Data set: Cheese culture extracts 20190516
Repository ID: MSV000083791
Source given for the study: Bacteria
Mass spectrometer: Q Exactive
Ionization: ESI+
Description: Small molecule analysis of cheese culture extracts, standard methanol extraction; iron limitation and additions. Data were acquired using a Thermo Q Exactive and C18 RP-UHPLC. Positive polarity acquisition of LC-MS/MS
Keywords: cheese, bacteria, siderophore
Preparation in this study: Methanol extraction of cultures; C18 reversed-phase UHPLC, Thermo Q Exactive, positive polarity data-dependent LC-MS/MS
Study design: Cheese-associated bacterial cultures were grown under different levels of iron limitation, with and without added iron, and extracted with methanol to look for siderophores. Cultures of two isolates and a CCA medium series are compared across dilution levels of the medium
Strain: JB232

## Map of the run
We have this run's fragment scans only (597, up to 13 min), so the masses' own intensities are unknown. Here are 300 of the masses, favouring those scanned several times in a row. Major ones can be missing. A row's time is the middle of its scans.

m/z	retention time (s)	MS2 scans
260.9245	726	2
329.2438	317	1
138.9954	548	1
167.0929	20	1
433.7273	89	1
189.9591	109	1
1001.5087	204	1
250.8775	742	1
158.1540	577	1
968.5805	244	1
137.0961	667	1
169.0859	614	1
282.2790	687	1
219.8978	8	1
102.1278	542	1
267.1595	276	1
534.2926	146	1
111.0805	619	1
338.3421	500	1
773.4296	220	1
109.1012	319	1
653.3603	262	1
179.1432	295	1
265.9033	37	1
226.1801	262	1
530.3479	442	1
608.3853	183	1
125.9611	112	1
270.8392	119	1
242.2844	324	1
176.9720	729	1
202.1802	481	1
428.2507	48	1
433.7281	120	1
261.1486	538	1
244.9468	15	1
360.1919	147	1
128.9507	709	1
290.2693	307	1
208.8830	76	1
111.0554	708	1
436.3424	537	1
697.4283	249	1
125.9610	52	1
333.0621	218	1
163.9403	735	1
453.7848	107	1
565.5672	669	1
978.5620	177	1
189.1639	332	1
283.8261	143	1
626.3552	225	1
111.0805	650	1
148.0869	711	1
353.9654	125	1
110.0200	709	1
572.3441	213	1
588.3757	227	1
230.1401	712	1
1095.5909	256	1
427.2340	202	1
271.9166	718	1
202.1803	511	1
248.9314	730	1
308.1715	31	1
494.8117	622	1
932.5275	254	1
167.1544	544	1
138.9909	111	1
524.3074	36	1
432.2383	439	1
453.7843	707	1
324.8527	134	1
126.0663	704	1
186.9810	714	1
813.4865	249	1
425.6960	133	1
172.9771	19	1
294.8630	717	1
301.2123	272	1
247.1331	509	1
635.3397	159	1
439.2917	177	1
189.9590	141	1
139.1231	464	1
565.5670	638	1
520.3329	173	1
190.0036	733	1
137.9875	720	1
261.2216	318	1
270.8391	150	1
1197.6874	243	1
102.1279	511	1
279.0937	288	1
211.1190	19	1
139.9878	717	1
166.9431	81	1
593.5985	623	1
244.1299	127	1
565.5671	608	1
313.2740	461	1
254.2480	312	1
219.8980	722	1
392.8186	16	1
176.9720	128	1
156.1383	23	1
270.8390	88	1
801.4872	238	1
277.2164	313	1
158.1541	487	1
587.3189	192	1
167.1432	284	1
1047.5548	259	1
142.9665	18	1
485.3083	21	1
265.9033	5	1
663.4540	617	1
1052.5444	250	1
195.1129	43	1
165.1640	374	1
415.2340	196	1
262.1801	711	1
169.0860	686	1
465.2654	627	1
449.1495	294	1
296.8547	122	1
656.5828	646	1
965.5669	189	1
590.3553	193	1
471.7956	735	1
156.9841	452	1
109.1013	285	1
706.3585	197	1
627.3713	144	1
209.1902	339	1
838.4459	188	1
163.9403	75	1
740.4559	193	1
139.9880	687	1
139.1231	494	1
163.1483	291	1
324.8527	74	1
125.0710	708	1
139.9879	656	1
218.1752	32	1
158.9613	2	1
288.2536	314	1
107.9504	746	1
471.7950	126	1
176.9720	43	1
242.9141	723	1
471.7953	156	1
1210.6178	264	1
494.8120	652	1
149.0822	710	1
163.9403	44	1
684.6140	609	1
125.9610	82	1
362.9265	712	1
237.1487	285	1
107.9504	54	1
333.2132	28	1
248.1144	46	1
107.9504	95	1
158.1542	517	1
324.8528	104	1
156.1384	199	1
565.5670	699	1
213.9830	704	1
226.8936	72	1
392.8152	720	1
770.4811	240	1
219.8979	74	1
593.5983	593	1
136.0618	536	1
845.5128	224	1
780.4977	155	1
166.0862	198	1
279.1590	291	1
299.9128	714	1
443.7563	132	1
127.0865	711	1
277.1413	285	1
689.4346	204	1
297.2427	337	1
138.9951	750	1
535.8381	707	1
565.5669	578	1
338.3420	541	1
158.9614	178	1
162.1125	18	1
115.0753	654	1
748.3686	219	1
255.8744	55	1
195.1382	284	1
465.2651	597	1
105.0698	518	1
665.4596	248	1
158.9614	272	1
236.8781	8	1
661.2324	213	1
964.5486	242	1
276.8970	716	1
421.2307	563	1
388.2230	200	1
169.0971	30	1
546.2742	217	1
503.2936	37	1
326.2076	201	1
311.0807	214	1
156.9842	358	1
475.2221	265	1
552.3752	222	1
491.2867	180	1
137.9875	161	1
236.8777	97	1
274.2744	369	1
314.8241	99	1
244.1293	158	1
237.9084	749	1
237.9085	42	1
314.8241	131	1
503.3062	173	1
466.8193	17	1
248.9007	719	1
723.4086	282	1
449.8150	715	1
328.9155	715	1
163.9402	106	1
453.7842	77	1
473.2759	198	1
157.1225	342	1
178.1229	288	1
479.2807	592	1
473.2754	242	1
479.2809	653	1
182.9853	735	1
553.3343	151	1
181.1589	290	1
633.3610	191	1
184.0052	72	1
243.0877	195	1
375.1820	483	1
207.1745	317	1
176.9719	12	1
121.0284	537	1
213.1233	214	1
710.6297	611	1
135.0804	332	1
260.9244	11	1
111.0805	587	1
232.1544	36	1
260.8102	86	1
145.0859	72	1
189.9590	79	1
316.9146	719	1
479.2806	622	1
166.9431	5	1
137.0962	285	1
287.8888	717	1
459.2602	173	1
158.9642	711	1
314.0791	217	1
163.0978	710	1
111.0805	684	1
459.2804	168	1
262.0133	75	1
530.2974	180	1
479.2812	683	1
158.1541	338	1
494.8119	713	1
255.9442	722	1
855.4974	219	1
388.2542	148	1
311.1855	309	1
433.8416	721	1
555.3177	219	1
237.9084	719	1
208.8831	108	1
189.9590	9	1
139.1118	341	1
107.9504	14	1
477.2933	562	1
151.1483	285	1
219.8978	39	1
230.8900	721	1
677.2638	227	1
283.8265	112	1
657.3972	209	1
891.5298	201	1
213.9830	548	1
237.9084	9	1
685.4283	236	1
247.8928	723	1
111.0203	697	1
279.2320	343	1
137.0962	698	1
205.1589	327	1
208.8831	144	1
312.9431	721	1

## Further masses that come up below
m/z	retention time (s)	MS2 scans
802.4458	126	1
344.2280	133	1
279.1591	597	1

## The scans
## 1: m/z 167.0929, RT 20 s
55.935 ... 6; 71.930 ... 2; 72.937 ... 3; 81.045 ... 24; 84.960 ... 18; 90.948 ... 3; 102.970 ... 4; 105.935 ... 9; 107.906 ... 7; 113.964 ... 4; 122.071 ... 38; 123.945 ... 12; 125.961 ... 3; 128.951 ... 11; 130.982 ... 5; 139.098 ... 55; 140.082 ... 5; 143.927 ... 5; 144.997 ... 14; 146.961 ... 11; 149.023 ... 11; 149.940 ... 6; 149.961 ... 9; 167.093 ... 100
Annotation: [M+H]+ of C7H10N4O; best candidate, uncertain: 4-amino-5-formamidomethyl-2-methylpyrimidine, Cc1ncc(CNC=O)c(N)n1. A better scan would help confirm this.
Assigned peaks:
m/z 81.045 C4H5N2+ (C3H6N2O lost)
m/z 122.071 C6H8N3+ (CH3NO lost)
m/z 139.098 C6H11N4+ (CO lost)
m/z 140.082 C6H10N3O+ (HCN lost)
m/z 167.093 C7H11N4O+ (precursor)
Possible structures for C7H10N4O [M+H]+ (probability):
4-amino-5-formamidomethyl-2-methylpyrimidine, Cc1ncc(CNC=O)c(N)n1 51%
not listed 49%

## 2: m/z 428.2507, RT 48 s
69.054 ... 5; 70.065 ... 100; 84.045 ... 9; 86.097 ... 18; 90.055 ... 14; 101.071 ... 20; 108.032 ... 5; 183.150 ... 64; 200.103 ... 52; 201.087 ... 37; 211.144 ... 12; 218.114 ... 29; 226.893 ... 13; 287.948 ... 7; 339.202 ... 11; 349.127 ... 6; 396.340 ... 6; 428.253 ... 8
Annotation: Tentatively CCC(C)C(NC(=O)C1CCCN1)C(=O)NC(CCC(N)=O)C(=O)NC(C)C(=O)O or a related isomer (C19H33N5O6, [M+H]+). Class: Polypeptides.
Assigned peaks:
m/z 70.065 C4H8N+
m/z 84.045 C4H6NO+
m/z 86.097 C5H12N+
m/z 90.055 C3H8NO2+
m/z 101.071 C4H9N2O+
m/z 183.150 C10H19N2O+
m/z 200.103 C8H14N3O3+
m/z 201.087 C8H13N2O4+
m/z 211.144 C11H19N2O2+
m/z 218.114 C8H16N3O4+
m/z 339.202 C16H27N4O4+ (C3H7NO2 lost)
m/z 428.253 C19H34N5O6+ (precursor)
Possible structures for C19H33N5O6 [M+H]+ (probability):
CCC(C)C(NC(=O)C1CCCN1)C(=O)NC(CCC(N)=O)C(=O)NC(C)C(=O)O 24%
CC(C)CC(NC(=O)C1CCCN1)C(=O)NC(CCC(N)=O)C(=O)NC(C)C(=O)O 13%
not listed 63%

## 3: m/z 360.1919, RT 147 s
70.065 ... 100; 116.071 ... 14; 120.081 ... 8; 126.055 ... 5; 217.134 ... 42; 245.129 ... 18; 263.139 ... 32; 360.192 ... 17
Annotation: Tentatively Pro-Pro-Phe, O=C(O)C(Cc1ccccc1)NC(=O)C1CCCN1C(=O)C1CCCN1 or a related isomer (C19H25N3O4, [M+H]+). Class: Polypeptides.
Assigned peaks:
m/z 70.065 C4H8N+
m/z 116.071 C5H10NO2+
m/z 120.081 C8H10N+
m/z 126.055 C6H8NO2+
m/z 217.134 C13H17N2O+
m/z 245.129 C14H17N2O2+
m/z 263.139 C14H19N2O3+ (C5H7NO lost)
m/z 360.192 C19H26N3O4+ (precursor)
Possible structures for C19H25N3O4 [M+H]+ (probability):
Pro-Pro-Phe, O=C(O)C(Cc1ccccc1)NC(=O)C1CCCN1C(=O)C1CCCN1 35%
Pro-Phe-Pro, O=C(NC(Cc1ccccc1)C(=O)N1CCCC1C(=O)O)C1CCCN1 4%
not listed 61%

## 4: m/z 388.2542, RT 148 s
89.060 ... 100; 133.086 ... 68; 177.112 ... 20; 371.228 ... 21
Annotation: C16H34O9, seen as [M+NH4]+; assigned to Octaethylene glycol, OCCOCCOCCOCCOCCOCCOCCOCCO. Class: Organooxygen compounds.
Assigned peaks:
m/z 89.060 C4H9O2+ from *CCOCCO
m/z 133.086 C6H13O3+ from *CCOCCOCCO
m/z 177.112 C8H17O4+ from *CCOCCOCCOCCO
m/z 371.228 C16H35O9+ (NH3 lost)
Possible structures for C16H34O9 [M+NH4]+ (probability):
Octaethylene glycol, OCCOCCOCCOCCOCCOCCOCCOCCO 91%
not listed 9%

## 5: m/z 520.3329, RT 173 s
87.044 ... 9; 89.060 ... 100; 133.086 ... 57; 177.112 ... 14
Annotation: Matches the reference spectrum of undecaethylene glycol. Formula C22H46O12, ion [M+NH4]+, structure O(CCOCCOCCOCCOCCO)CCOCCOCCOCCOCCOCCO. Belongs to Organooxygen compounds.
Assigned peaks:
m/z 87.044 C4H7O2+
m/z 89.060 C4H9O2+ from *CCOCCO
m/z 133.086 C6H13O3+ from *CCOCCOCCO
m/z 177.112 C8H17O4+ from *CCOCCOCCOCCO

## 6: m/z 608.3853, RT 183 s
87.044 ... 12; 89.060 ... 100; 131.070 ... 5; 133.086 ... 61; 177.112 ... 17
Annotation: [M+NH4]+ of C26H54O14. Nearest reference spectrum HO-PEG13-OH, OCCOCCOCCOCCOCCOCCOCCOCCOCCOCCOCCOCCOCCO; the fit is partial, so an isomer is as likely.
Assigned peaks:
m/z 87.044 C4H7O2+
m/z 89.060 C4H9O2+
m/z 133.086 C6H13O3+
m/z 177.112 C8H17O4+

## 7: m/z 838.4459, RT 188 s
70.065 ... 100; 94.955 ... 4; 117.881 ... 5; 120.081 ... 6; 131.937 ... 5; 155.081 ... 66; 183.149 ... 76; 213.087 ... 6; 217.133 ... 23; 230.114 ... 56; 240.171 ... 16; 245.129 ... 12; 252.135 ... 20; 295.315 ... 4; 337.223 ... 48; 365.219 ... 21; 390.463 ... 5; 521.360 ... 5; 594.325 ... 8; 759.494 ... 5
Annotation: Tentatively CCC(C)C(NC(=O)C1CCCN1C(=O)CNC(=O)C1CCCN1C(=O)C(Cc1ccccc1)NC(=O)C1CCCN1)C(=O)N1CCCC1C(=O)NC(CC(N)=O)C(=O)O or a related isomer (C41H59N9O10, [M+H]+). Class: Peptidomimetics.
Assigned peaks:
m/z 70.065 C4H8N+
m/z 120.081 C8H10N+
m/z 155.081 C7H11N2O2+
m/z 183.149 C10H19N2O+
m/z 213.087 C9H13N2O4+
m/z 217.133 C13H17N2O+
m/z 230.114 C9H16N3O4+
m/z 240.171 C12H22N3O2+
m/z 245.129 C14H17N2O2+
m/z 252.135 C12H18N3O3+
m/z 594.325 C27H44N7O8+
Possible structures for C41H59N9O10 [M+H]+ (probability):
CCC(C)C(NC(=O)C1CCCN1C(=O)CNC(=O)C1CCCN1C(=O)C(Cc1ccccc1)NC(=O)C1CCCN1)C(=O)N1CCCC1C(=O)NC(CC(N)=O)C(=O)O 42%
CC(C)CC(NC(=O)C1CCCN1C(=O)CNC(=O)C1CCCN1C(=O)C(Cc1ccccc1)NC(=O)C1CCCN1)C(=O)N1CCCC1C(=O)NC(CC(N)=O)C(=O)O (in silico) 3%
not listed 55%

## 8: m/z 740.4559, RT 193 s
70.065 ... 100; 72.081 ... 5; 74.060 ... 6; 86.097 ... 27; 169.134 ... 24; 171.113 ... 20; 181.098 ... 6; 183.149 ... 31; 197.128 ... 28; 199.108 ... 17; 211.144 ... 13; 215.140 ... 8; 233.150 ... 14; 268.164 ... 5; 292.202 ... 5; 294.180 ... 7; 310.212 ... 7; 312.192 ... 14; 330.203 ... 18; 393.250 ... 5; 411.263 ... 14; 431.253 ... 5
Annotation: Tentatively CCC(C)C(NC(=O)C1CCCN1C(=O)C(N)C(C)C)C(=O)NC(C(=O)N1CCCC1C(=O)NC(C(=O)NC(CC(C)C)C(=O)O)C(C)O)C(C)O or a related isomer (C35H61N7O10, [M+H]+).
Assigned peaks:
m/z 70.065 C4H8N+
m/z 72.081 C4H10N+
m/z 74.060 C3H8NO+
m/z 86.097 C5H12N+
m/z 169.134 C9H17N2O+
m/z 171.113 C8H15N2O2+
m/z 181.098 C9H13N2O2+
m/z 183.149 C10H19N2O+
m/z 197.128 C10H17N2O2+
m/z 199.108 C9H15N2O3+
m/z 211.144 C11H19N2O2+
m/z 215.140 C10H19N2O3+
m/z 233.150 C10H21N2O4+
m/z 292.202 C16H26N3O2+
m/z 330.203 C15H28N3O5+
m/z 393.250 C20H33N4O4+
Possible structures for C35H61N7O10 [M+H]+ (probability):
CCC(C)C(NC(=O)C1CCCN1C(=O)C(N)C(C)C)C(=O)NC(C(=O)N1CCCC1C(=O)NC(C(=O)NC(CC(C)C)C(=O)O)C(C)O)C(C)O 38%
CC(C)CC(NC(=O)C(NC(=O)C1CCCN1C(=O)C(NC(=O)C(CC(C)C)NC(=O)C1CCCN1C(=O)C(N)C(C)C)C(C)O)C(C)O)C(=O)O (in silico) 3%
not listed 59%

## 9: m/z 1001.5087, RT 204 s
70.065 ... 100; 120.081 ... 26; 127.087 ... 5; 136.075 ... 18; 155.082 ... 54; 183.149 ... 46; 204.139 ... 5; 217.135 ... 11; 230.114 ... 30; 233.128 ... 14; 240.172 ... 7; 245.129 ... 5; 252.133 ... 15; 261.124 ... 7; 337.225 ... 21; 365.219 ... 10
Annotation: Tentatively CCC(C)C(NC(=O)C1CCCN1C(=O)CNC(=O)C1CCCN1C(=O)C(Cc1ccccc1)NC(=O)C1CCCN1C(=O)C(N)Cc1ccc(O)cc1)C(=O)N1CCCC1C(=O)NC(CC(N)=O)C(=O)O or a related isomer (C50H68N10O12, [M+H]+).
Assigned peaks:
m/z 70.065 C4H8N+
m/z 120.081 C8H10N+
m/z 127.087 C6H11N2O+
m/z 136.075 C8H10NO+
m/z 155.082 C7H11N2O2+
m/z 183.149 C10H19N2O+
m/z 204.139 C13H18NO+
m/z 217.135 C13H17N2O+
m/z 230.114 C9H16N3O4+
m/z 233.128 C13H17N2O2+
m/z 245.129 C14H17N2O2+
m/z 252.133 C10H16N6O2+•
m/z 261.124 C14H17N2O3+
m/z 337.225 C17H29N4O3+
Possible structures for C50H68N10O12 [M+H]+ (probability):
CCC(C)C(NC(=O)C1CCCN1C(=O)CNC(=O)C1CCCN1C(=O)C(Cc1ccccc1)NC(=O)C1CCCN1C(=O)C(N)Cc1ccc(O)cc1)C(=O)N1CCCC1C(=O)NC(CC(N)=O)C(=O)O 41%
not listed 59%

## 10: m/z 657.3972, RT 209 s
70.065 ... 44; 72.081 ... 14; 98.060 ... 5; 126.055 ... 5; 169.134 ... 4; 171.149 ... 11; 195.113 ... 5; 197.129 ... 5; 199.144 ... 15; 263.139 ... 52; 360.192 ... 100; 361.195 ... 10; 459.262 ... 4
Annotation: Tentatively CC(C)C(N)C(=O)NC(C(=O)NC(C(=O)N1CCCC1C(=O)N1CCCC1C(=O)NC(Cc1ccccc1)C(=O)O)C(C)C)C(C)C or a related isomer (C34H52N6O7, [M+H]+). Class: Polypeptides.
Assigned peaks:
m/z 70.065 C4H8N+
m/z 72.081 C4H10N+
m/z 98.060 C5H8NO+
m/z 126.055 C6H8NO2+
m/z 169.134 C9H17N2O+
m/z 171.149 C9H19N2O+
m/z 195.113 C10H15N2O2+
m/z 197.129 C10H17N2O2+
m/z 199.144 C10H19N2O2+
m/z 263.139 C14H19N2O3+
m/z 360.192 C19H26N3O4+

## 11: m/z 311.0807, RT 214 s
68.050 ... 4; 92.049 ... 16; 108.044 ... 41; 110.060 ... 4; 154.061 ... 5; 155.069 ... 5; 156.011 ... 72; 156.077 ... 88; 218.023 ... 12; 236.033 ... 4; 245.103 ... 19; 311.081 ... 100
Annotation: Level 2: Sulfadimethoxine | C12H14N4O4S | [M+H]+ | COc1cc(NS(=O)(=O)c2ccc(N)cc2)nc(OC)n1 The spectrum does not separate it from Sulfadoxine (COc1ncnc(NS(=O)(=O)c2ccc(N)cc2)c1OC). Belongs to Benzenoids > Benzene and substituted derivatives.
Assigned peaks:
m/z 92.049 C6H6N+
m/z 108.044 C6H6NO+
m/z 110.060 C6H8NO+
m/z 154.061 C6H8N3O2+
m/z 156.011 C6H6NO2S+
m/z 156.077 C6H10N3O2+
m/z 218.023 C6H8N3O4S+ (C6H7N lost)
m/z 245.103 C12H13N4O2+ (H2O2S lost)
m/z 311.081 C12H15N4O4S+ (precursor)

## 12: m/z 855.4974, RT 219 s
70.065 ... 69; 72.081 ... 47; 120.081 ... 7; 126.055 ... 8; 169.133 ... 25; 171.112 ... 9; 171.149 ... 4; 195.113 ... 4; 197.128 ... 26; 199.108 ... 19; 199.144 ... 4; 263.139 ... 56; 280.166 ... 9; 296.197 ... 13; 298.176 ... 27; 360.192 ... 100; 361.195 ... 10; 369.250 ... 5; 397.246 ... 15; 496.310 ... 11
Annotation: Tentatively CC(C)C(NC(=O)C(NC(=O)C1CCCN1C(=O)C(N)C(C)O)C(C)C)C(=O)NC(C(=O)N1CCCC1C(=O)N1CCCC1C(=O)NC(Cc1ccccc1)C(=O)O)C(C)C or a related isomer (C43H66N8O10, [M+H]+). Class: Polypeptides.
Assigned peaks:
m/z 70.065 C4H8N+
m/z 72.081 C4H10N+
m/z 120.081 C8H10N+
m/z 126.055 C6H8NO2+
m/z 169.133 C9H17N2O+
m/z 171.112 C8H15N2O2+
m/z 171.149 C9H19N2O+
m/z 195.113 C10H15N2O2+
m/z 197.128 C10H17N2O2+
m/z 199.108 C9H15N2O3+
m/z 199.144 C10H19N2O2+
m/z 263.139 C14H19N2O3+
m/z 280.166 C14H22N3O3+
m/z 296.197 C15H26N3O3+
m/z 298.176 C14H24N3O4+
m/z 360.192 C19H26N3O4+
m/z 397.246 C20H29N8O+
m/z 496.310 C19H42N7O8+

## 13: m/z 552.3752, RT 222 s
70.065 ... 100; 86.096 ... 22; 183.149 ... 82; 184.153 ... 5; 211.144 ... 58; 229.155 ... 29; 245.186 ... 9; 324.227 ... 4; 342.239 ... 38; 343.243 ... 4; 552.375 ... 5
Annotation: Tentatively CC(C)CC(N)C(=O)N1CCCC1C(=O)N1CCCC1C(=O)NC(CC(C)C)C(=O)NC(CC(C)C)C(=O)O or a related isomer (C28H49N5O6, [M+H]+).
Assigned peaks:
m/z 70.065 C4H8N+
m/z 86.096 C5H12N+
m/z 183.149 C10H19N2O+
m/z 211.144 C11H19N2O2+
m/z 229.155 C11H21N2O3+
m/z 245.186 C12H25N2O3+
m/z 342.239 C17H32N3O4+
m/z 552.375 C28H50N5O6+ (precursor)

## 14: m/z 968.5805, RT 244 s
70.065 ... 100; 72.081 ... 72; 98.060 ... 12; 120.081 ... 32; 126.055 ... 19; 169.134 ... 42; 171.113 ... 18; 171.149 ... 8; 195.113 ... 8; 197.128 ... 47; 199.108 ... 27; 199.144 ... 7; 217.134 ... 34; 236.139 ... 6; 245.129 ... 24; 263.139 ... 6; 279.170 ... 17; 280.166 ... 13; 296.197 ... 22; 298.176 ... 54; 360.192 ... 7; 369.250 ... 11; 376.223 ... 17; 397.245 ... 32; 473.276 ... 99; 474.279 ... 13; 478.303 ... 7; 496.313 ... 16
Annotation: Tentatively CC(C)CC(NC(=O)C(Cc1ccccc1)NC(=O)C1CCCN1C(=O)C1CCCN1C(=O)C(NC(=O)C(NC(=O)C(NC(=O)C1CCCN1C(=O)C(N)C(C)O)C(C)C)C(C)C)C(C)C)C(=O)O or a related isomer (C49H77N9O11, [M+H]+). Class: Polypeptides.
Assigned peaks:
m/z 70.065 C4H8N+
m/z 72.081 C4H10N+
m/z 98.060 C5H8NO+
m/z 120.081 C8H10N+
m/z 126.055 C6H8NO2+
m/z 169.134 C9H17N2O+
m/z 171.113 C8H15N2O2+
m/z 171.149 C9H19N2O+
m/z 195.113 C10H15N2O2+
m/z 197.128 C10H17N2O2+
m/z 199.108 C9H15N2O3+
m/z 199.144 C10H19N2O2+
m/z 217.134 C13H17N2O+
m/z 236.139 C12H18N3O2+
m/z 245.129 C14H17N2O2+
m/z 263.139 C14H19N2O3+
m/z 279.170 C15H23N2O3+
m/z 280.166 C14H22N3O3+
m/z 296.197 C15H26N3O3+
m/z 298.176 C14H24N3O4+
Possible structures for C49H77N9O11 [M+H]+ (probability):
CC(C)CC(NC(=O)C(Cc1ccccc1)NC(=O)C1CCCN1C(=O)C1CCCN1C(=O)C(NC(=O)C(NC(=O)C(NC(=O)C1CCCN1C(=O)C(N)C(C)O)C(C)C)C(C)C)C(C)C)C(=O)O 29%
not listed 71%

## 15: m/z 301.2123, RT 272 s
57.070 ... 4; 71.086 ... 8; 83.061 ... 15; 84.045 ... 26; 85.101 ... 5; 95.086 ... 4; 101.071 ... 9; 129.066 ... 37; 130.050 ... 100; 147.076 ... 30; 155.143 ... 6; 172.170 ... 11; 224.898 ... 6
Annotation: Level 2: Gln-C10:0 | C15H28N2O4 | [M+H]+ | CCCCCCCCCC(=O)NC(CCC(N)=O)C(=O)O No standard was run, so an isomer is possible.
Assigned peaks:
m/z 57.070 C4H9+ from *CCCC
m/z 71.086 C5H11+ from *CCCCC
m/z 83.061 C4H7N2+
m/z 84.045 C4H6NO+
m/z 85.101 C6H13+ from *CCCCCC
m/z 95.086 C7H11+
m/z 101.071 C4H9N2O+
m/z 129.066 C5H9N2O2+
m/z 130.050 C5H8NO3+ from *C(CCC(N)=O)C(=O)O
m/z 147.076 C5H11N2O3+ from *NC(CCC(N)=O)C(=O)O
m/z 155.143 C10H19O+ from *C(=O)CCCCCCCCC
m/z 172.170 C10H22NO+ from *NC(=O)CCCCCCCCC

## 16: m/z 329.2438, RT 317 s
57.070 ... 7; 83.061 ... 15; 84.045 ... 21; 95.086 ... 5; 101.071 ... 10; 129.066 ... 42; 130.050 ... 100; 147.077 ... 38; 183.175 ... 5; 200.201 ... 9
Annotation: [M+H]+ of C17H32N2O4; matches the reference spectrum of C(CCCCCCCC)CCC(=O)NC(CCC(N)=O)C(=O)O. Chain, branch and double-bond positions are not determined.
Assigned peaks:
m/z 57.070 C4H9+
m/z 83.061 C4H7N2+
m/z 84.045 C4H6NO+
m/z 95.086 C7H11+
m/z 101.071 C4H9N2O+
m/z 129.066 C5H9N2O2+
m/z 130.050 C5H8NO3+
m/z 147.077 C5H11N2O3+
m/z 183.175 C12H23O+
m/z 200.201 C12H26NO+

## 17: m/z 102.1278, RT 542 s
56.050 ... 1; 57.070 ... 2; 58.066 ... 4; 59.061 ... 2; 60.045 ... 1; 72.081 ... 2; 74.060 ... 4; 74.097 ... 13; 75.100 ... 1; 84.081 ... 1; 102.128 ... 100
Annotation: Likely Triethylamine, CCN(CC)CC (C6H15N, [M+H]+). Class: Organonitrogen compounds.
Assigned peaks:
m/z 57.070 C4H9+ (C2H7N lost)
m/z 58.066 C3H8N+ (C3H8 lost)
m/z 72.081 C4H10N+ (C2H6 lost)
m/z 74.097 C4H12N+ (C2H4 lost)
m/z 102.128 C6H16N+ (precursor)
Possible structures for C6H15N [M+H]+ (probability):
Triethylamine, CCN(CC)CC 74%
not listed 26%

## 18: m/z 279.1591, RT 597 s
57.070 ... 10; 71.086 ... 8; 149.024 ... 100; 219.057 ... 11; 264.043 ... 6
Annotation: Tentatively Diisobutyl phthalate, CC(C)COC(=O)c1ccccc1C(=O)OCC(C)C or a related isomer (C16H22O4, [M+H]+). Class: Benzene and substituted derivatives.
Assigned peaks:
m/z 57.070 C4H9+
m/z 71.086 C5H11+
m/z 149.024 C8H5O3+

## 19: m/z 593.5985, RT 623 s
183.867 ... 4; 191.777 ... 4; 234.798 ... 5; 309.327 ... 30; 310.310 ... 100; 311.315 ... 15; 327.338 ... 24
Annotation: [M+H]+ of C38H76N2O2; probably CCCCCCCCCCCCCCCCCC(=O)NCCNC(=O)CCCCCCCCCCCCCCCCC or a near isomer. Class: Fatty Acyls.
Assigned peaks:
m/z 309.327 C20H41N2+
m/z 310.310 C20H40NO+
m/z 327.338 C20H43N2O+

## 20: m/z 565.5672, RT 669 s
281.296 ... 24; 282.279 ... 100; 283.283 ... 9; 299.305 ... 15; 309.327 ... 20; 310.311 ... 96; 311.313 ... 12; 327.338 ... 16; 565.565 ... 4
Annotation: [M+H]+ of C36H72N2O2; probably N-[2-(hexadecanoylamino)ethyl]octadecanamide, CCCCCCCCCCCCCCCCCC(=O)NCCNC(=O)CCCCCCCCCCCCCCC or a near isomer. Class: Fatty Acyls.
Assigned peaks:
m/z 281.296 C18H37N2+
m/z 282.279 C18H36NO+
m/z 299.305 C18H39N2O+
m/z 309.327 C20H41N2+
m/z 310.311 C20H40NO+
m/z 327.338 C20H43N2O+
m/z 565.565 C36H73N2O2+ (precursor)

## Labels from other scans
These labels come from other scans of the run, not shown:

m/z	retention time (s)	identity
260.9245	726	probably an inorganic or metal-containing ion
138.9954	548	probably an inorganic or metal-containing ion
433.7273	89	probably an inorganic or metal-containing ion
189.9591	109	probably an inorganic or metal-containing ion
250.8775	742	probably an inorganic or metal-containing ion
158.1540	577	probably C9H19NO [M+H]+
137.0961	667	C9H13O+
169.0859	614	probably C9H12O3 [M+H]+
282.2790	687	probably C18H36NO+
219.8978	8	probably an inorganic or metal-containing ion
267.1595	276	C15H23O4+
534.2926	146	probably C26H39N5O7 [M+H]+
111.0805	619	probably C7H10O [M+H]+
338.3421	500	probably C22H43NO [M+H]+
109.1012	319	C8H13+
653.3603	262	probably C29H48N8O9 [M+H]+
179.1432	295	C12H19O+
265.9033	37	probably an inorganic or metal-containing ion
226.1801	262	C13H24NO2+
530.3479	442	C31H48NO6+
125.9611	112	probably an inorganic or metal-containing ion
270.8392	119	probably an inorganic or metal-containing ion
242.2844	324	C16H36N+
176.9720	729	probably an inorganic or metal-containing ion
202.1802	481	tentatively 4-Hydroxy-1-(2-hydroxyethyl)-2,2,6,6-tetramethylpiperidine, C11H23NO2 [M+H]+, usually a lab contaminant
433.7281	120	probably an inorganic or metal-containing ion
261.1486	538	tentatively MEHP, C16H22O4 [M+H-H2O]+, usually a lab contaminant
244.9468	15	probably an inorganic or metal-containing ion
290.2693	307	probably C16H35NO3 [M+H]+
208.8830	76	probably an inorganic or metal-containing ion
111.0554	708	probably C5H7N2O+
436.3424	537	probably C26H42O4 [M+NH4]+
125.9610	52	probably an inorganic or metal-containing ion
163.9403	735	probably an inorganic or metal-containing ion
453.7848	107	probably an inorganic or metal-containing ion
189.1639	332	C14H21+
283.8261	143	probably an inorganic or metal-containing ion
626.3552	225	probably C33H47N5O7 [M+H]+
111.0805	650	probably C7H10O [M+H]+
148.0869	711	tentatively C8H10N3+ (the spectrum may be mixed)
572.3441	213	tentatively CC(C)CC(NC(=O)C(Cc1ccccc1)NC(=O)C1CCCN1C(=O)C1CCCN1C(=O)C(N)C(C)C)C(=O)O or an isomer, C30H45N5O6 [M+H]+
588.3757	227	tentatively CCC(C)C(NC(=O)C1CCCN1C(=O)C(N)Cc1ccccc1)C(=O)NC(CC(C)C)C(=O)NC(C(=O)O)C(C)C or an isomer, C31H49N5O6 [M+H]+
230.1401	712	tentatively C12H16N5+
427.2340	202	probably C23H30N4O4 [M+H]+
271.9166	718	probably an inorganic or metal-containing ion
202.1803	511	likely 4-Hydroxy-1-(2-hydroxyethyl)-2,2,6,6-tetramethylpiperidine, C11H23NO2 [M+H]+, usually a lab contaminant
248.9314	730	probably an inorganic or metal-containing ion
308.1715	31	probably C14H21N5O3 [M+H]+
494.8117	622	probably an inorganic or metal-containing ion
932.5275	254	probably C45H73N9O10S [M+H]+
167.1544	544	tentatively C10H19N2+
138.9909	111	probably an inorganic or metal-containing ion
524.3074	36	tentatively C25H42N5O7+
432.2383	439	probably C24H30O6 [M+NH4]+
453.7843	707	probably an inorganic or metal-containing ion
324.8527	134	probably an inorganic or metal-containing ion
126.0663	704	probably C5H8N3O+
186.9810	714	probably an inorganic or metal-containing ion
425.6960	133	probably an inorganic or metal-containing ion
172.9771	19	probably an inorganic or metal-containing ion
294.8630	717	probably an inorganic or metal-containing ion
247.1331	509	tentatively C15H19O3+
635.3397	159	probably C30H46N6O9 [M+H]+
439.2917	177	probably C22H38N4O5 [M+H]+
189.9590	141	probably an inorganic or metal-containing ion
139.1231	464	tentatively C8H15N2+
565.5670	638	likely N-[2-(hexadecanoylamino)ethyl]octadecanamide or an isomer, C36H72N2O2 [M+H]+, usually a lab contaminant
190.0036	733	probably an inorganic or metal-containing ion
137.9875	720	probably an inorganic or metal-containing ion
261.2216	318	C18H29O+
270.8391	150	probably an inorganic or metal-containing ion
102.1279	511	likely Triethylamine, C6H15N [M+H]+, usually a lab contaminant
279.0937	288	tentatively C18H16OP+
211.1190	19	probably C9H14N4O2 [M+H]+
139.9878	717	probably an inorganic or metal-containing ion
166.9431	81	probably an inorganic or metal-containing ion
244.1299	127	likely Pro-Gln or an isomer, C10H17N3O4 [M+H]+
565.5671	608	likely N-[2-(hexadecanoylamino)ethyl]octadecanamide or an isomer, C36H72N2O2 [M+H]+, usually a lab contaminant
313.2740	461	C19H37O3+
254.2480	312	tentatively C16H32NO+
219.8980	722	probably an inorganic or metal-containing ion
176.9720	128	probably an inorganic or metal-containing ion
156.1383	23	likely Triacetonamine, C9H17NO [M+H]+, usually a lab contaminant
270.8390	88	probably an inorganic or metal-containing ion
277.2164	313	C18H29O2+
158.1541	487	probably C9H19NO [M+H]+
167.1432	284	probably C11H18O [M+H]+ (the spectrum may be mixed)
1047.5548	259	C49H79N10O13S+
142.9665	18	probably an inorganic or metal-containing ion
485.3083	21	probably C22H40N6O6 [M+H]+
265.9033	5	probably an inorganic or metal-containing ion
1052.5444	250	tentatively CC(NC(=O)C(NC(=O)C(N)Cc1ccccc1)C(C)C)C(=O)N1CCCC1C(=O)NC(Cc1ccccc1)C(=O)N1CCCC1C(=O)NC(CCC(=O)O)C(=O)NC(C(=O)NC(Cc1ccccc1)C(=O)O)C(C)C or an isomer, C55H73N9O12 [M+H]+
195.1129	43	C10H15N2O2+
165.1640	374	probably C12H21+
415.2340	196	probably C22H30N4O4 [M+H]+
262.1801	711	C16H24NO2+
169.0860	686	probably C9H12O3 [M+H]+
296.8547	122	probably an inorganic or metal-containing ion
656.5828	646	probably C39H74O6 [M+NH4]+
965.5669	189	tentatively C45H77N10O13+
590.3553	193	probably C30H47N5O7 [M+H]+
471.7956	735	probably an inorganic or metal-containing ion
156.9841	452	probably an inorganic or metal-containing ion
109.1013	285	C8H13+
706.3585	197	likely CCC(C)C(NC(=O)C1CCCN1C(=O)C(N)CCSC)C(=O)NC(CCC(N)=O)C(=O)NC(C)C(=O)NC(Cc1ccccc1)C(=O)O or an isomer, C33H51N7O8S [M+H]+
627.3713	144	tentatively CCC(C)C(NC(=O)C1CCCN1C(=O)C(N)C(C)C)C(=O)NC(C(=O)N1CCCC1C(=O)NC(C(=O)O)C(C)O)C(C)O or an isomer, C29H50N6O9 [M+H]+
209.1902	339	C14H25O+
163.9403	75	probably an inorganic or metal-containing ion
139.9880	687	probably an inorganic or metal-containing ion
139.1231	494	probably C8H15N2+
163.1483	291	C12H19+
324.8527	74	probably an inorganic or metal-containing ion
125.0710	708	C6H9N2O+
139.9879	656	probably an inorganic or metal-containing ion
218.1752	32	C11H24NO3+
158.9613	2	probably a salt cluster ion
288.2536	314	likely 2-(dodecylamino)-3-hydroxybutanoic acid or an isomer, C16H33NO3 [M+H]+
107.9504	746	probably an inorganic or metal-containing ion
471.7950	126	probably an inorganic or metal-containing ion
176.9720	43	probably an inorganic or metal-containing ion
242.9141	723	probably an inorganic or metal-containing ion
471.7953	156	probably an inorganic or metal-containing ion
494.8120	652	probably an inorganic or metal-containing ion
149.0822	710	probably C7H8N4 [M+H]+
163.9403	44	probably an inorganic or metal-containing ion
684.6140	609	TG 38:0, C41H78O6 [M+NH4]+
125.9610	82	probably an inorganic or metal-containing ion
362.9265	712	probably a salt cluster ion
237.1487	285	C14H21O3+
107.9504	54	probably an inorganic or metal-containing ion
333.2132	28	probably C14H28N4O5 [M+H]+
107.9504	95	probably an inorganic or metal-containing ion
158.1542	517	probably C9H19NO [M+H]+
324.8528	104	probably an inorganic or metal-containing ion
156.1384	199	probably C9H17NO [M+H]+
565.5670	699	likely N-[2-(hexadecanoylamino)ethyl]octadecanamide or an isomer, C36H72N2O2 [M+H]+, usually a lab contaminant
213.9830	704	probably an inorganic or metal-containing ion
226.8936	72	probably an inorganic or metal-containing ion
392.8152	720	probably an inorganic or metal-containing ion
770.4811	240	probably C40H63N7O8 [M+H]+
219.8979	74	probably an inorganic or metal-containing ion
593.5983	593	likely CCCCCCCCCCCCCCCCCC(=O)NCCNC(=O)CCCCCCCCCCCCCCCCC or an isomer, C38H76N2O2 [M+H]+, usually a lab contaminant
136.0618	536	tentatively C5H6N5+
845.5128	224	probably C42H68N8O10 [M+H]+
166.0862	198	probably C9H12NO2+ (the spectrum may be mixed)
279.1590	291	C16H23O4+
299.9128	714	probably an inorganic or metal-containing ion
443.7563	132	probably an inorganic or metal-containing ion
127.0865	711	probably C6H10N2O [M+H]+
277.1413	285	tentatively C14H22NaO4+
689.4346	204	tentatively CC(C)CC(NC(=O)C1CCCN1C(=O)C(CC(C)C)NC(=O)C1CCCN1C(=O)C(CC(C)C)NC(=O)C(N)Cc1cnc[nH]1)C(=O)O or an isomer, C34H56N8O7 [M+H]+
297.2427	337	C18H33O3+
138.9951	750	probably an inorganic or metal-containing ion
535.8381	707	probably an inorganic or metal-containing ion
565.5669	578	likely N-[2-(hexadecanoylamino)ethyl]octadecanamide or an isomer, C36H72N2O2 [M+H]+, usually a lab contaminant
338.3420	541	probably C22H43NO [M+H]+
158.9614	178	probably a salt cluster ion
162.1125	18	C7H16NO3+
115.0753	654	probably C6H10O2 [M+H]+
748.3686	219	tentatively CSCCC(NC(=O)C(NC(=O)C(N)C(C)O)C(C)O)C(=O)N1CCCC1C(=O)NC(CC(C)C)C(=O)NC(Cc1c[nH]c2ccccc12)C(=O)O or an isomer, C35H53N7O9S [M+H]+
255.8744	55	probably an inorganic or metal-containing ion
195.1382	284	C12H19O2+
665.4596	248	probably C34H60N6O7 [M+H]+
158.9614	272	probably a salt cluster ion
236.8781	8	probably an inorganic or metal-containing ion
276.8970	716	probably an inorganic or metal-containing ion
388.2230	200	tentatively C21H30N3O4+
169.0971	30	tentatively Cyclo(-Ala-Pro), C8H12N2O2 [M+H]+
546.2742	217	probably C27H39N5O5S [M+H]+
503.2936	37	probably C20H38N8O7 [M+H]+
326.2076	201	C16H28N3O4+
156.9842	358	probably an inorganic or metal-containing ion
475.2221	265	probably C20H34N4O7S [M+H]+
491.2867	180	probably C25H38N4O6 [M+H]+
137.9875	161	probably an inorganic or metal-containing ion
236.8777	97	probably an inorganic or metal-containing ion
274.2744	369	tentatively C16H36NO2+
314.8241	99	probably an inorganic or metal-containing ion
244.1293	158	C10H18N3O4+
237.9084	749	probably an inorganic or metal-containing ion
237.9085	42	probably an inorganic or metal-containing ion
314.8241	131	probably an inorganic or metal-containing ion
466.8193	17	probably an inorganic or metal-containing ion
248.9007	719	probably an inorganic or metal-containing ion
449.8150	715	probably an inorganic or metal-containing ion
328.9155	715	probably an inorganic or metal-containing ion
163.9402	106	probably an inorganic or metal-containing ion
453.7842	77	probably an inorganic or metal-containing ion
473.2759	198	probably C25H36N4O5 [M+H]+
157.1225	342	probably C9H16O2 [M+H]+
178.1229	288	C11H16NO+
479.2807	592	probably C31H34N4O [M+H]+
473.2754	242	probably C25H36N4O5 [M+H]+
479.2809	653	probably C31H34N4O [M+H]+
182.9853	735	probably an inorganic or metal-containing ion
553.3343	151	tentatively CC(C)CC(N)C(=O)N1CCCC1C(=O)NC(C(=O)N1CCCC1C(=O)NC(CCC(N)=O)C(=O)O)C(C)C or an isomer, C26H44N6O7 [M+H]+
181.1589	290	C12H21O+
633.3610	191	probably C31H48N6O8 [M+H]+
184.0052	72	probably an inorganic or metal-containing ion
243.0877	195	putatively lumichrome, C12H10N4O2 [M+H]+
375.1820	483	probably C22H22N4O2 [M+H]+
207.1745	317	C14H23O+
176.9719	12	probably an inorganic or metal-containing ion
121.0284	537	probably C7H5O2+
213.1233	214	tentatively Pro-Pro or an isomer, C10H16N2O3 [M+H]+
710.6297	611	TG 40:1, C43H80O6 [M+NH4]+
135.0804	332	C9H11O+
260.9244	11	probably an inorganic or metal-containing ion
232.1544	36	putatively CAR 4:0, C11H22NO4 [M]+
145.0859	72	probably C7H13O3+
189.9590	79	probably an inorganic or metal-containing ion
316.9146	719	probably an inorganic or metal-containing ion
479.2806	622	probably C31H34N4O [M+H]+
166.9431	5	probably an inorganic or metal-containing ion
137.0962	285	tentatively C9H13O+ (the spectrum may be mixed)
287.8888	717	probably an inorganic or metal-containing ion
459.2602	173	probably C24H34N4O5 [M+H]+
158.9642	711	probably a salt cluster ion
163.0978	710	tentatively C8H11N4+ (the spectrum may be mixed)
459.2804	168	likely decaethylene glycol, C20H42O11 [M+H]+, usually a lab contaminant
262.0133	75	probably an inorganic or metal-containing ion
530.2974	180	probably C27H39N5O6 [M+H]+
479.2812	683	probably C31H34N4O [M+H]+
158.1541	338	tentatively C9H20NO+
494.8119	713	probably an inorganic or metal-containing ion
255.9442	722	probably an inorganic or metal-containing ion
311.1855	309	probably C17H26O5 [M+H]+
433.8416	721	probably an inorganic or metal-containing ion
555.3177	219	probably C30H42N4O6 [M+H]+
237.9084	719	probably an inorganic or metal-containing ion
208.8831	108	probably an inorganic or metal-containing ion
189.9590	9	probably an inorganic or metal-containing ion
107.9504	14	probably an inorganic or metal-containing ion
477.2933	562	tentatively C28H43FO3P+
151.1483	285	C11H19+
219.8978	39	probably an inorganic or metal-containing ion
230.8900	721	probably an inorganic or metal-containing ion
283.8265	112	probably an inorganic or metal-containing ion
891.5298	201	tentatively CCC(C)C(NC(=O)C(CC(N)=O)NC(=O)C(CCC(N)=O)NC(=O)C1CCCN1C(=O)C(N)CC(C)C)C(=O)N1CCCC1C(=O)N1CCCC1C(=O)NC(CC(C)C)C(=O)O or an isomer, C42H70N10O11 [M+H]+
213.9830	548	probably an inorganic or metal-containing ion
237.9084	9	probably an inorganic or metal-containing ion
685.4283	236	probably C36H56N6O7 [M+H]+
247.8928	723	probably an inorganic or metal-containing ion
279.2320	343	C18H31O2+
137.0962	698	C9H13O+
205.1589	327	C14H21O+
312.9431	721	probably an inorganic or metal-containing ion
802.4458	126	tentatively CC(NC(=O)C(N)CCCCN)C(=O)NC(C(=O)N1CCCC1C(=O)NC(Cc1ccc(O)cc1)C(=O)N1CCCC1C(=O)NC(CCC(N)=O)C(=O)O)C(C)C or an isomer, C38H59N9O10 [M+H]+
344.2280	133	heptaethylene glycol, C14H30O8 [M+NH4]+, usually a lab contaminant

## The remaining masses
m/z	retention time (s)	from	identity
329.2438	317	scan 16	putatively CCCCCCCCCCCC(=O)NC(CCC(N)=O)C(=O)O or an isomer, C17H32N2O4 [M+H]+
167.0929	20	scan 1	tentatively 4-amino-5-formamidomethyl-2-methylpyrimidine, C7H10N4O [M+H]+
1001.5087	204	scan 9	tentatively CCC(C)C(NC(=O)C1CCCN1C(=O)CNC(=O)C1CCCN1C(=O)C(Cc1ccccc1)NC(=O)C1CCCN1C(=O)C(N)Cc1ccc(O)cc1)C(=O)N1CCCC1C(=O)NC(CC(N)=O)C(=O)O or an isomer, C50H68N10O12 [M+H]+
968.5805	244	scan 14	tentatively CC(C)CC(NC(=O)C(Cc1ccccc1)NC(=O)C1CCCN1C(=O)C1CCCN1C(=O)C(NC(=O)C(NC(=O)C(NC(=O)C1CCCN1C(=O)C(N)C(C)O)C(C)C)C(C)C)C(C)C)C(=O)O or an isomer, C49H77N9O11 [M+H]+
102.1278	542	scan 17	likely Triethylamine, C6H15N [M+H]+, usually a lab contaminant
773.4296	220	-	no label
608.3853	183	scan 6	tentatively HO-PEG13-OH or an isomer, C26H54O14 [M+NH4]+, usually a lab contaminant
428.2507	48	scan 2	tentatively CCC(C)C(NC(=O)C1CCCN1)C(=O)NC(CCC(N)=O)C(=O)NC(C)C(=O)O or an isomer, C19H33N5O6 [M+H]+
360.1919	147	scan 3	tentatively Pro-Pro-Phe or an isomer, C19H25N3O4 [M+H]+
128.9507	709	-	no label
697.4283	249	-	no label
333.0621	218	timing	probably [M+Na]+ of the molecule that gives 311.0807 (putatively Sulfadimethoxine or an isomer), often an added standard
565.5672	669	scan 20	likely N-[2-(hexadecanoylamino)ethyl]octadecanamide or an isomer, C36H72N2O2 [M+H]+, usually a lab contaminant
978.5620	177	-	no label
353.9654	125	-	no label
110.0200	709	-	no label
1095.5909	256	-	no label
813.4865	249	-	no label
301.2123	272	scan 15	putatively Gln-C10:0, C15H28N2O4 [M+H]+
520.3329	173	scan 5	putatively undecaethylene glycol, C22H46O12 [M+NH4]+, usually a lab contaminant
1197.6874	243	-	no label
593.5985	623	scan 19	likely CCCCCCCCCCCCCCCCCC(=O)NCCNC(=O)CCCCCCCCCCCCCCCCC or an isomer, C38H76N2O2 [M+H]+, usually a lab contaminant
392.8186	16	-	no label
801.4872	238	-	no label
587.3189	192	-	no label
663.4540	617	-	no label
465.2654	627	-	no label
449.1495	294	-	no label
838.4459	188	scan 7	tentatively CCC(C)C(NC(=O)C1CCCN1C(=O)CNC(=O)C1CCCN1C(=O)C(Cc1ccccc1)NC(=O)C1CCCN1)C(=O)N1CCCC1C(=O)NC(CC(N)=O)C(=O)O or an isomer, C41H59N9O10 [M+H]+
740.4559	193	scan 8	tentatively CCC(C)C(NC(=O)C1CCCN1C(=O)C(N)C(C)C)C(=O)NC(C(=O)N1CCCC1C(=O)NC(C(=O)NC(CC(C)C)C(=O)O)C(C)O)C(C)O or an isomer, C35H61N7O10 [M+H]+
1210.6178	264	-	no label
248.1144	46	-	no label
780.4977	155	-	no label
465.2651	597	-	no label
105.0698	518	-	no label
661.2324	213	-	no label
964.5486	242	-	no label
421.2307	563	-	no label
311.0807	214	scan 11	putatively Sulfadimethoxine or an isomer, C12H14N4O4S [M+H]+, often an added standard
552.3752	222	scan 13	tentatively CC(C)CC(N)C(=O)N1CCCC1C(=O)N1CCCC1C(=O)NC(CC(C)C)C(=O)NC(CC(C)C)C(=O)O or an isomer, C28H49N5O6 [M+H]+
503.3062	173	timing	probably [M+H]+ of the molecule that gives 520.3329 (putatively undecaethylene glycol), usually a lab contaminant
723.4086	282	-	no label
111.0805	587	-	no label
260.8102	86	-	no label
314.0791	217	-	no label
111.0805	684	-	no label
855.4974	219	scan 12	tentatively CC(C)C(NC(=O)C(NC(=O)C1CCCN1C(=O)C(N)C(C)O)C(C)C)C(=O)NC(C(=O)N1CCCC1C(=O)N1CCCC1C(=O)NC(Cc1ccccc1)C(=O)O)C(C)C or an isomer, C43H66N8O10 [M+H]+
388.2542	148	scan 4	Octaethylene glycol, C16H34O9 [M+NH4]+, usually a lab contaminant
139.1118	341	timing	probably [M+H-H2O]+ of the molecule that gives 157.1225 (C9H16O2)
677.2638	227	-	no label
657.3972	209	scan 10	tentatively CC(C)C(N)C(=O)NC(C(=O)NC(C(=O)N1CCCC1C(=O)N1CCCC1C(=O)NC(Cc1ccccc1)C(=O)O)C(C)C)C(C)C or an isomer, C34H52N6O7 [M+H]+
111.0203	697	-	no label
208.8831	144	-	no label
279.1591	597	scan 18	tentatively Diisobutyl phthalate or an isomer, C16H22O4 [M+H]+, usually a lab contaminant

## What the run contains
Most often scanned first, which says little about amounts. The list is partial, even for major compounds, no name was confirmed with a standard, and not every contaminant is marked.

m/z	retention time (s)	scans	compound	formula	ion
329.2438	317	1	putatively CCCCCCCCCCCC(=O)NC(CCC(N)=O)C(=O)O or an isomer	C17H32N2O4	[M+H]+
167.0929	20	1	tentatively 4-amino-5-formamidomethyl-2-methylpyrimidine	C7H10N4O	[M+H]+
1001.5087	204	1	tentatively CCC(C)C(NC(=O)C1CCCN1C(=O)CNC(=O)C1CCCN1C(=O)C(Cc1ccccc1)NC(=O)C1CCCN1C(=O)C(N)Cc1ccc(O)cc1)C(=O)N1CCCC1C(=O)NC(CC(N)=O)C(=O)O or an isomer	C50H68N10O12	[M+H]+
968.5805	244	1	tentatively CC(C)CC(NC(=O)C(Cc1ccccc1)NC(=O)C1CCCN1C(=O)C1CCCN1C(=O)C(NC(=O)C(NC(=O)C(NC(=O)C1CCCN1C(=O)C(N)C(C)O)C(C)C)C(C)C)C(C)C)C(=O)O or an isomer	C49H77N9O11	[M+H]+
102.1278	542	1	likely Triethylamine, usually a lab contaminant	C6H15N	[M+H]+
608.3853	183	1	tentatively HO-PEG13-OH or an isomer, usually a lab contaminant	C26H54O14	[M+NH4]+
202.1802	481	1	tentatively 4-Hydroxy-1-(2-hydroxyethyl)-2,2,6,6-tetramethylpiperidine, usually a lab contaminant	C11H23NO2	[M+H]+
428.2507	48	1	tentatively CCC(C)C(NC(=O)C1CCCN1)C(=O)NC(CCC(N)=O)C(=O)NC(C)C(=O)O or an isomer	C19H33N5O6	[M+H]+
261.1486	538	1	tentatively MEHP, usually a lab contaminant	C16H22O4	[M+H-H2O]+
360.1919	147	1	tentatively Pro-Pro-Phe or an isomer	C19H25N3O4	[M+H]+
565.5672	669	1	likely N-[2-(hexadecanoylamino)ethyl]octadecanamide or an isomer, usually a lab contaminant	C36H72N2O2	[M+H]+
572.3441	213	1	tentatively CC(C)CC(NC(=O)C(Cc1ccccc1)NC(=O)C1CCCN1C(=O)C1CCCN1C(=O)C(N)C(C)C)C(=O)O or an isomer	C30H45N5O6	[M+H]+
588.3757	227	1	tentatively CCC(C)C(NC(=O)C1CCCN1C(=O)C(N)Cc1ccccc1)C(=O)NC(CC(C)C)C(=O)NC(C(=O)O)C(C)C or an isomer	C31H49N5O6	[M+H]+
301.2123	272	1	putatively Gln-C10:0	C15H28N2O4	[M+H]+
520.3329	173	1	putatively undecaethylene glycol, usually a lab contaminant	C22H46O12	[M+NH4]+
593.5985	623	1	likely CCCCCCCCCCCCCCCCCC(=O)NCCNC(=O)CCCCCCCCCCCCCCCCC or an isomer, usually a lab contaminant	C38H76N2O2	[M+H]+
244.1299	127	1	likely Pro-Gln or an isomer	C10H17N3O4	[M+H]+
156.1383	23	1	likely Triacetonamine, usually a lab contaminant	C9H17NO	[M+H]+
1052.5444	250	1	tentatively CC(NC(=O)C(NC(=O)C(N)Cc1ccccc1)C(C)C)C(=O)N1CCCC1C(=O)NC(Cc1ccccc1)C(=O)N1CCCC1C(=O)NC(CCC(=O)O)C(=O)NC(C(=O)NC(Cc1ccccc1)C(=O)O)C(C)C or an isomer	C55H73N9O12	[M+H]+
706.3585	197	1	likely CCC(C)C(NC(=O)C1CCCN1C(=O)C(N)CCSC)C(=O)NC(CCC(N)=O)C(=O)NC(C)C(=O)NC(Cc1ccccc1)C(=O)O or an isomer	C33H51N7O8S	[M+H]+
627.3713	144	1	tentatively CCC(C)C(NC(=O)C1CCCN1C(=O)C(N)C(C)C)C(=O)NC(C(=O)N1CCCC1C(=O)NC(C(=O)O)C(C)O)C(C)O or an isomer	C29H50N6O9	[M+H]+
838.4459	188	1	tentatively CCC(C)C(NC(=O)C1CCCN1C(=O)CNC(=O)C1CCCN1C(=O)C(Cc1ccccc1)NC(=O)C1CCCN1)C(=O)N1CCCC1C(=O)NC(CC(N)=O)C(=O)O or an isomer	C41H59N9O10	[M+H]+
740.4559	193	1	tentatively CCC(C)C(NC(=O)C1CCCN1C(=O)C(N)C(C)C)C(=O)NC(C(=O)N1CCCC1C(=O)NC(C(=O)NC(CC(C)C)C(=O)O)C(C)O)C(C)O or an isomer	C35H61N7O10	[M+H]+
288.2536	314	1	likely 2-(dodecylamino)-3-hydroxybutanoic acid or an isomer	C16H33NO3	[M+H]+
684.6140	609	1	TG 38:0	C41H78O6	[M+NH4]+
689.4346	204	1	tentatively CC(C)CC(NC(=O)C1CCCN1C(=O)C(CC(C)C)NC(=O)C1CCCN1C(=O)C(CC(C)C)NC(=O)C(N)Cc1cnc[nH]1)C(=O)O or an isomer	C34H56N8O7	[M+H]+
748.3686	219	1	tentatively CSCCC(NC(=O)C(NC(=O)C(N)C(C)O)C(C)O)C(=O)N1CCCC1C(=O)NC(CC(C)C)C(=O)NC(Cc1c[nH]c2ccccc12)C(=O)O or an isomer	C35H53N7O9S	[M+H]+
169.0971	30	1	tentatively Cyclo(-Ala-Pro)	C8H12N2O2	[M+H]+
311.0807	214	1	putatively Sulfadimethoxine or an isomer, often an added standard	C12H14N4O4S	[M+H]+
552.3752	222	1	tentatively CC(C)CC(N)C(=O)N1CCCC1C(=O)N1CCCC1C(=O)NC(CC(C)C)C(=O)NC(CC(C)C)C(=O)O or an isomer	C28H49N5O6	[M+H]+
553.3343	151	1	tentatively CC(C)CC(N)C(=O)N1CCCC1C(=O)NC(C(=O)N1CCCC1C(=O)NC(CCC(N)=O)C(=O)O)C(C)C or an isomer	C26H44N6O7	[M+H]+
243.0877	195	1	putatively lumichrome	C12H10N4O2	[M+H]+
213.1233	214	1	tentatively Pro-Pro or an isomer	C10H16N2O3	[M+H]+
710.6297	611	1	TG 40:1	C43H80O6	[M+NH4]+
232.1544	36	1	putatively CAR 4:0	C11H22NO4	[M]+
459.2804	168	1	likely decaethylene glycol, usually a lab contaminant	C20H42O11	[M+H]+
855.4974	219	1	tentatively CC(C)C(NC(=O)C(NC(=O)C1CCCN1C(=O)C(N)C(C)O)C(C)C)C(=O)NC(C(=O)N1CCCC1C(=O)N1CCCC1C(=O)NC(Cc1ccccc1)C(=O)O)C(C)C or an isomer	C43H66N8O10	[M+H]+
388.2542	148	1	Octaethylene glycol, usually a lab contaminant	C16H34O9	[M+NH4]+
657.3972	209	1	tentatively CC(C)C(N)C(=O)NC(C(=O)NC(C(=O)N1CCCC1C(=O)N1CCCC1C(=O)NC(Cc1ccccc1)C(=O)O)C(C)C)C(C)C or an isomer	C34H52N6O7	[M+H]+
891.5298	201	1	tentatively CCC(C)C(NC(=O)C(CC(N)=O)NC(=O)C(CCC(N)=O)NC(=O)C1CCCN1C(=O)C(N)CC(C)C)C(=O)N1CCCC1C(=O)N1CCCC1C(=O)NC(CC(C)C)C(=O)O or an isomer	C42H70N10O11	[M+H]+
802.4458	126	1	tentatively CC(NC(=O)C(N)CCCCN)C(=O)NC(C(=O)N1CCCC1C(=O)NC(Cc1ccc(O)cc1)C(=O)N1CCCC1C(=O)NC(CCC(N)=O)C(=O)O)C(C)C or an isomer	C38H59N9O10	[M+H]+
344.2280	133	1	heptaethylene glycol, usually a lab contaminant	C14H30O8	[M+NH4]+
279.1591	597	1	tentatively Diisobutyl phthalate or an isomer, usually a lab contaminant	C16H22O4	[M+H]+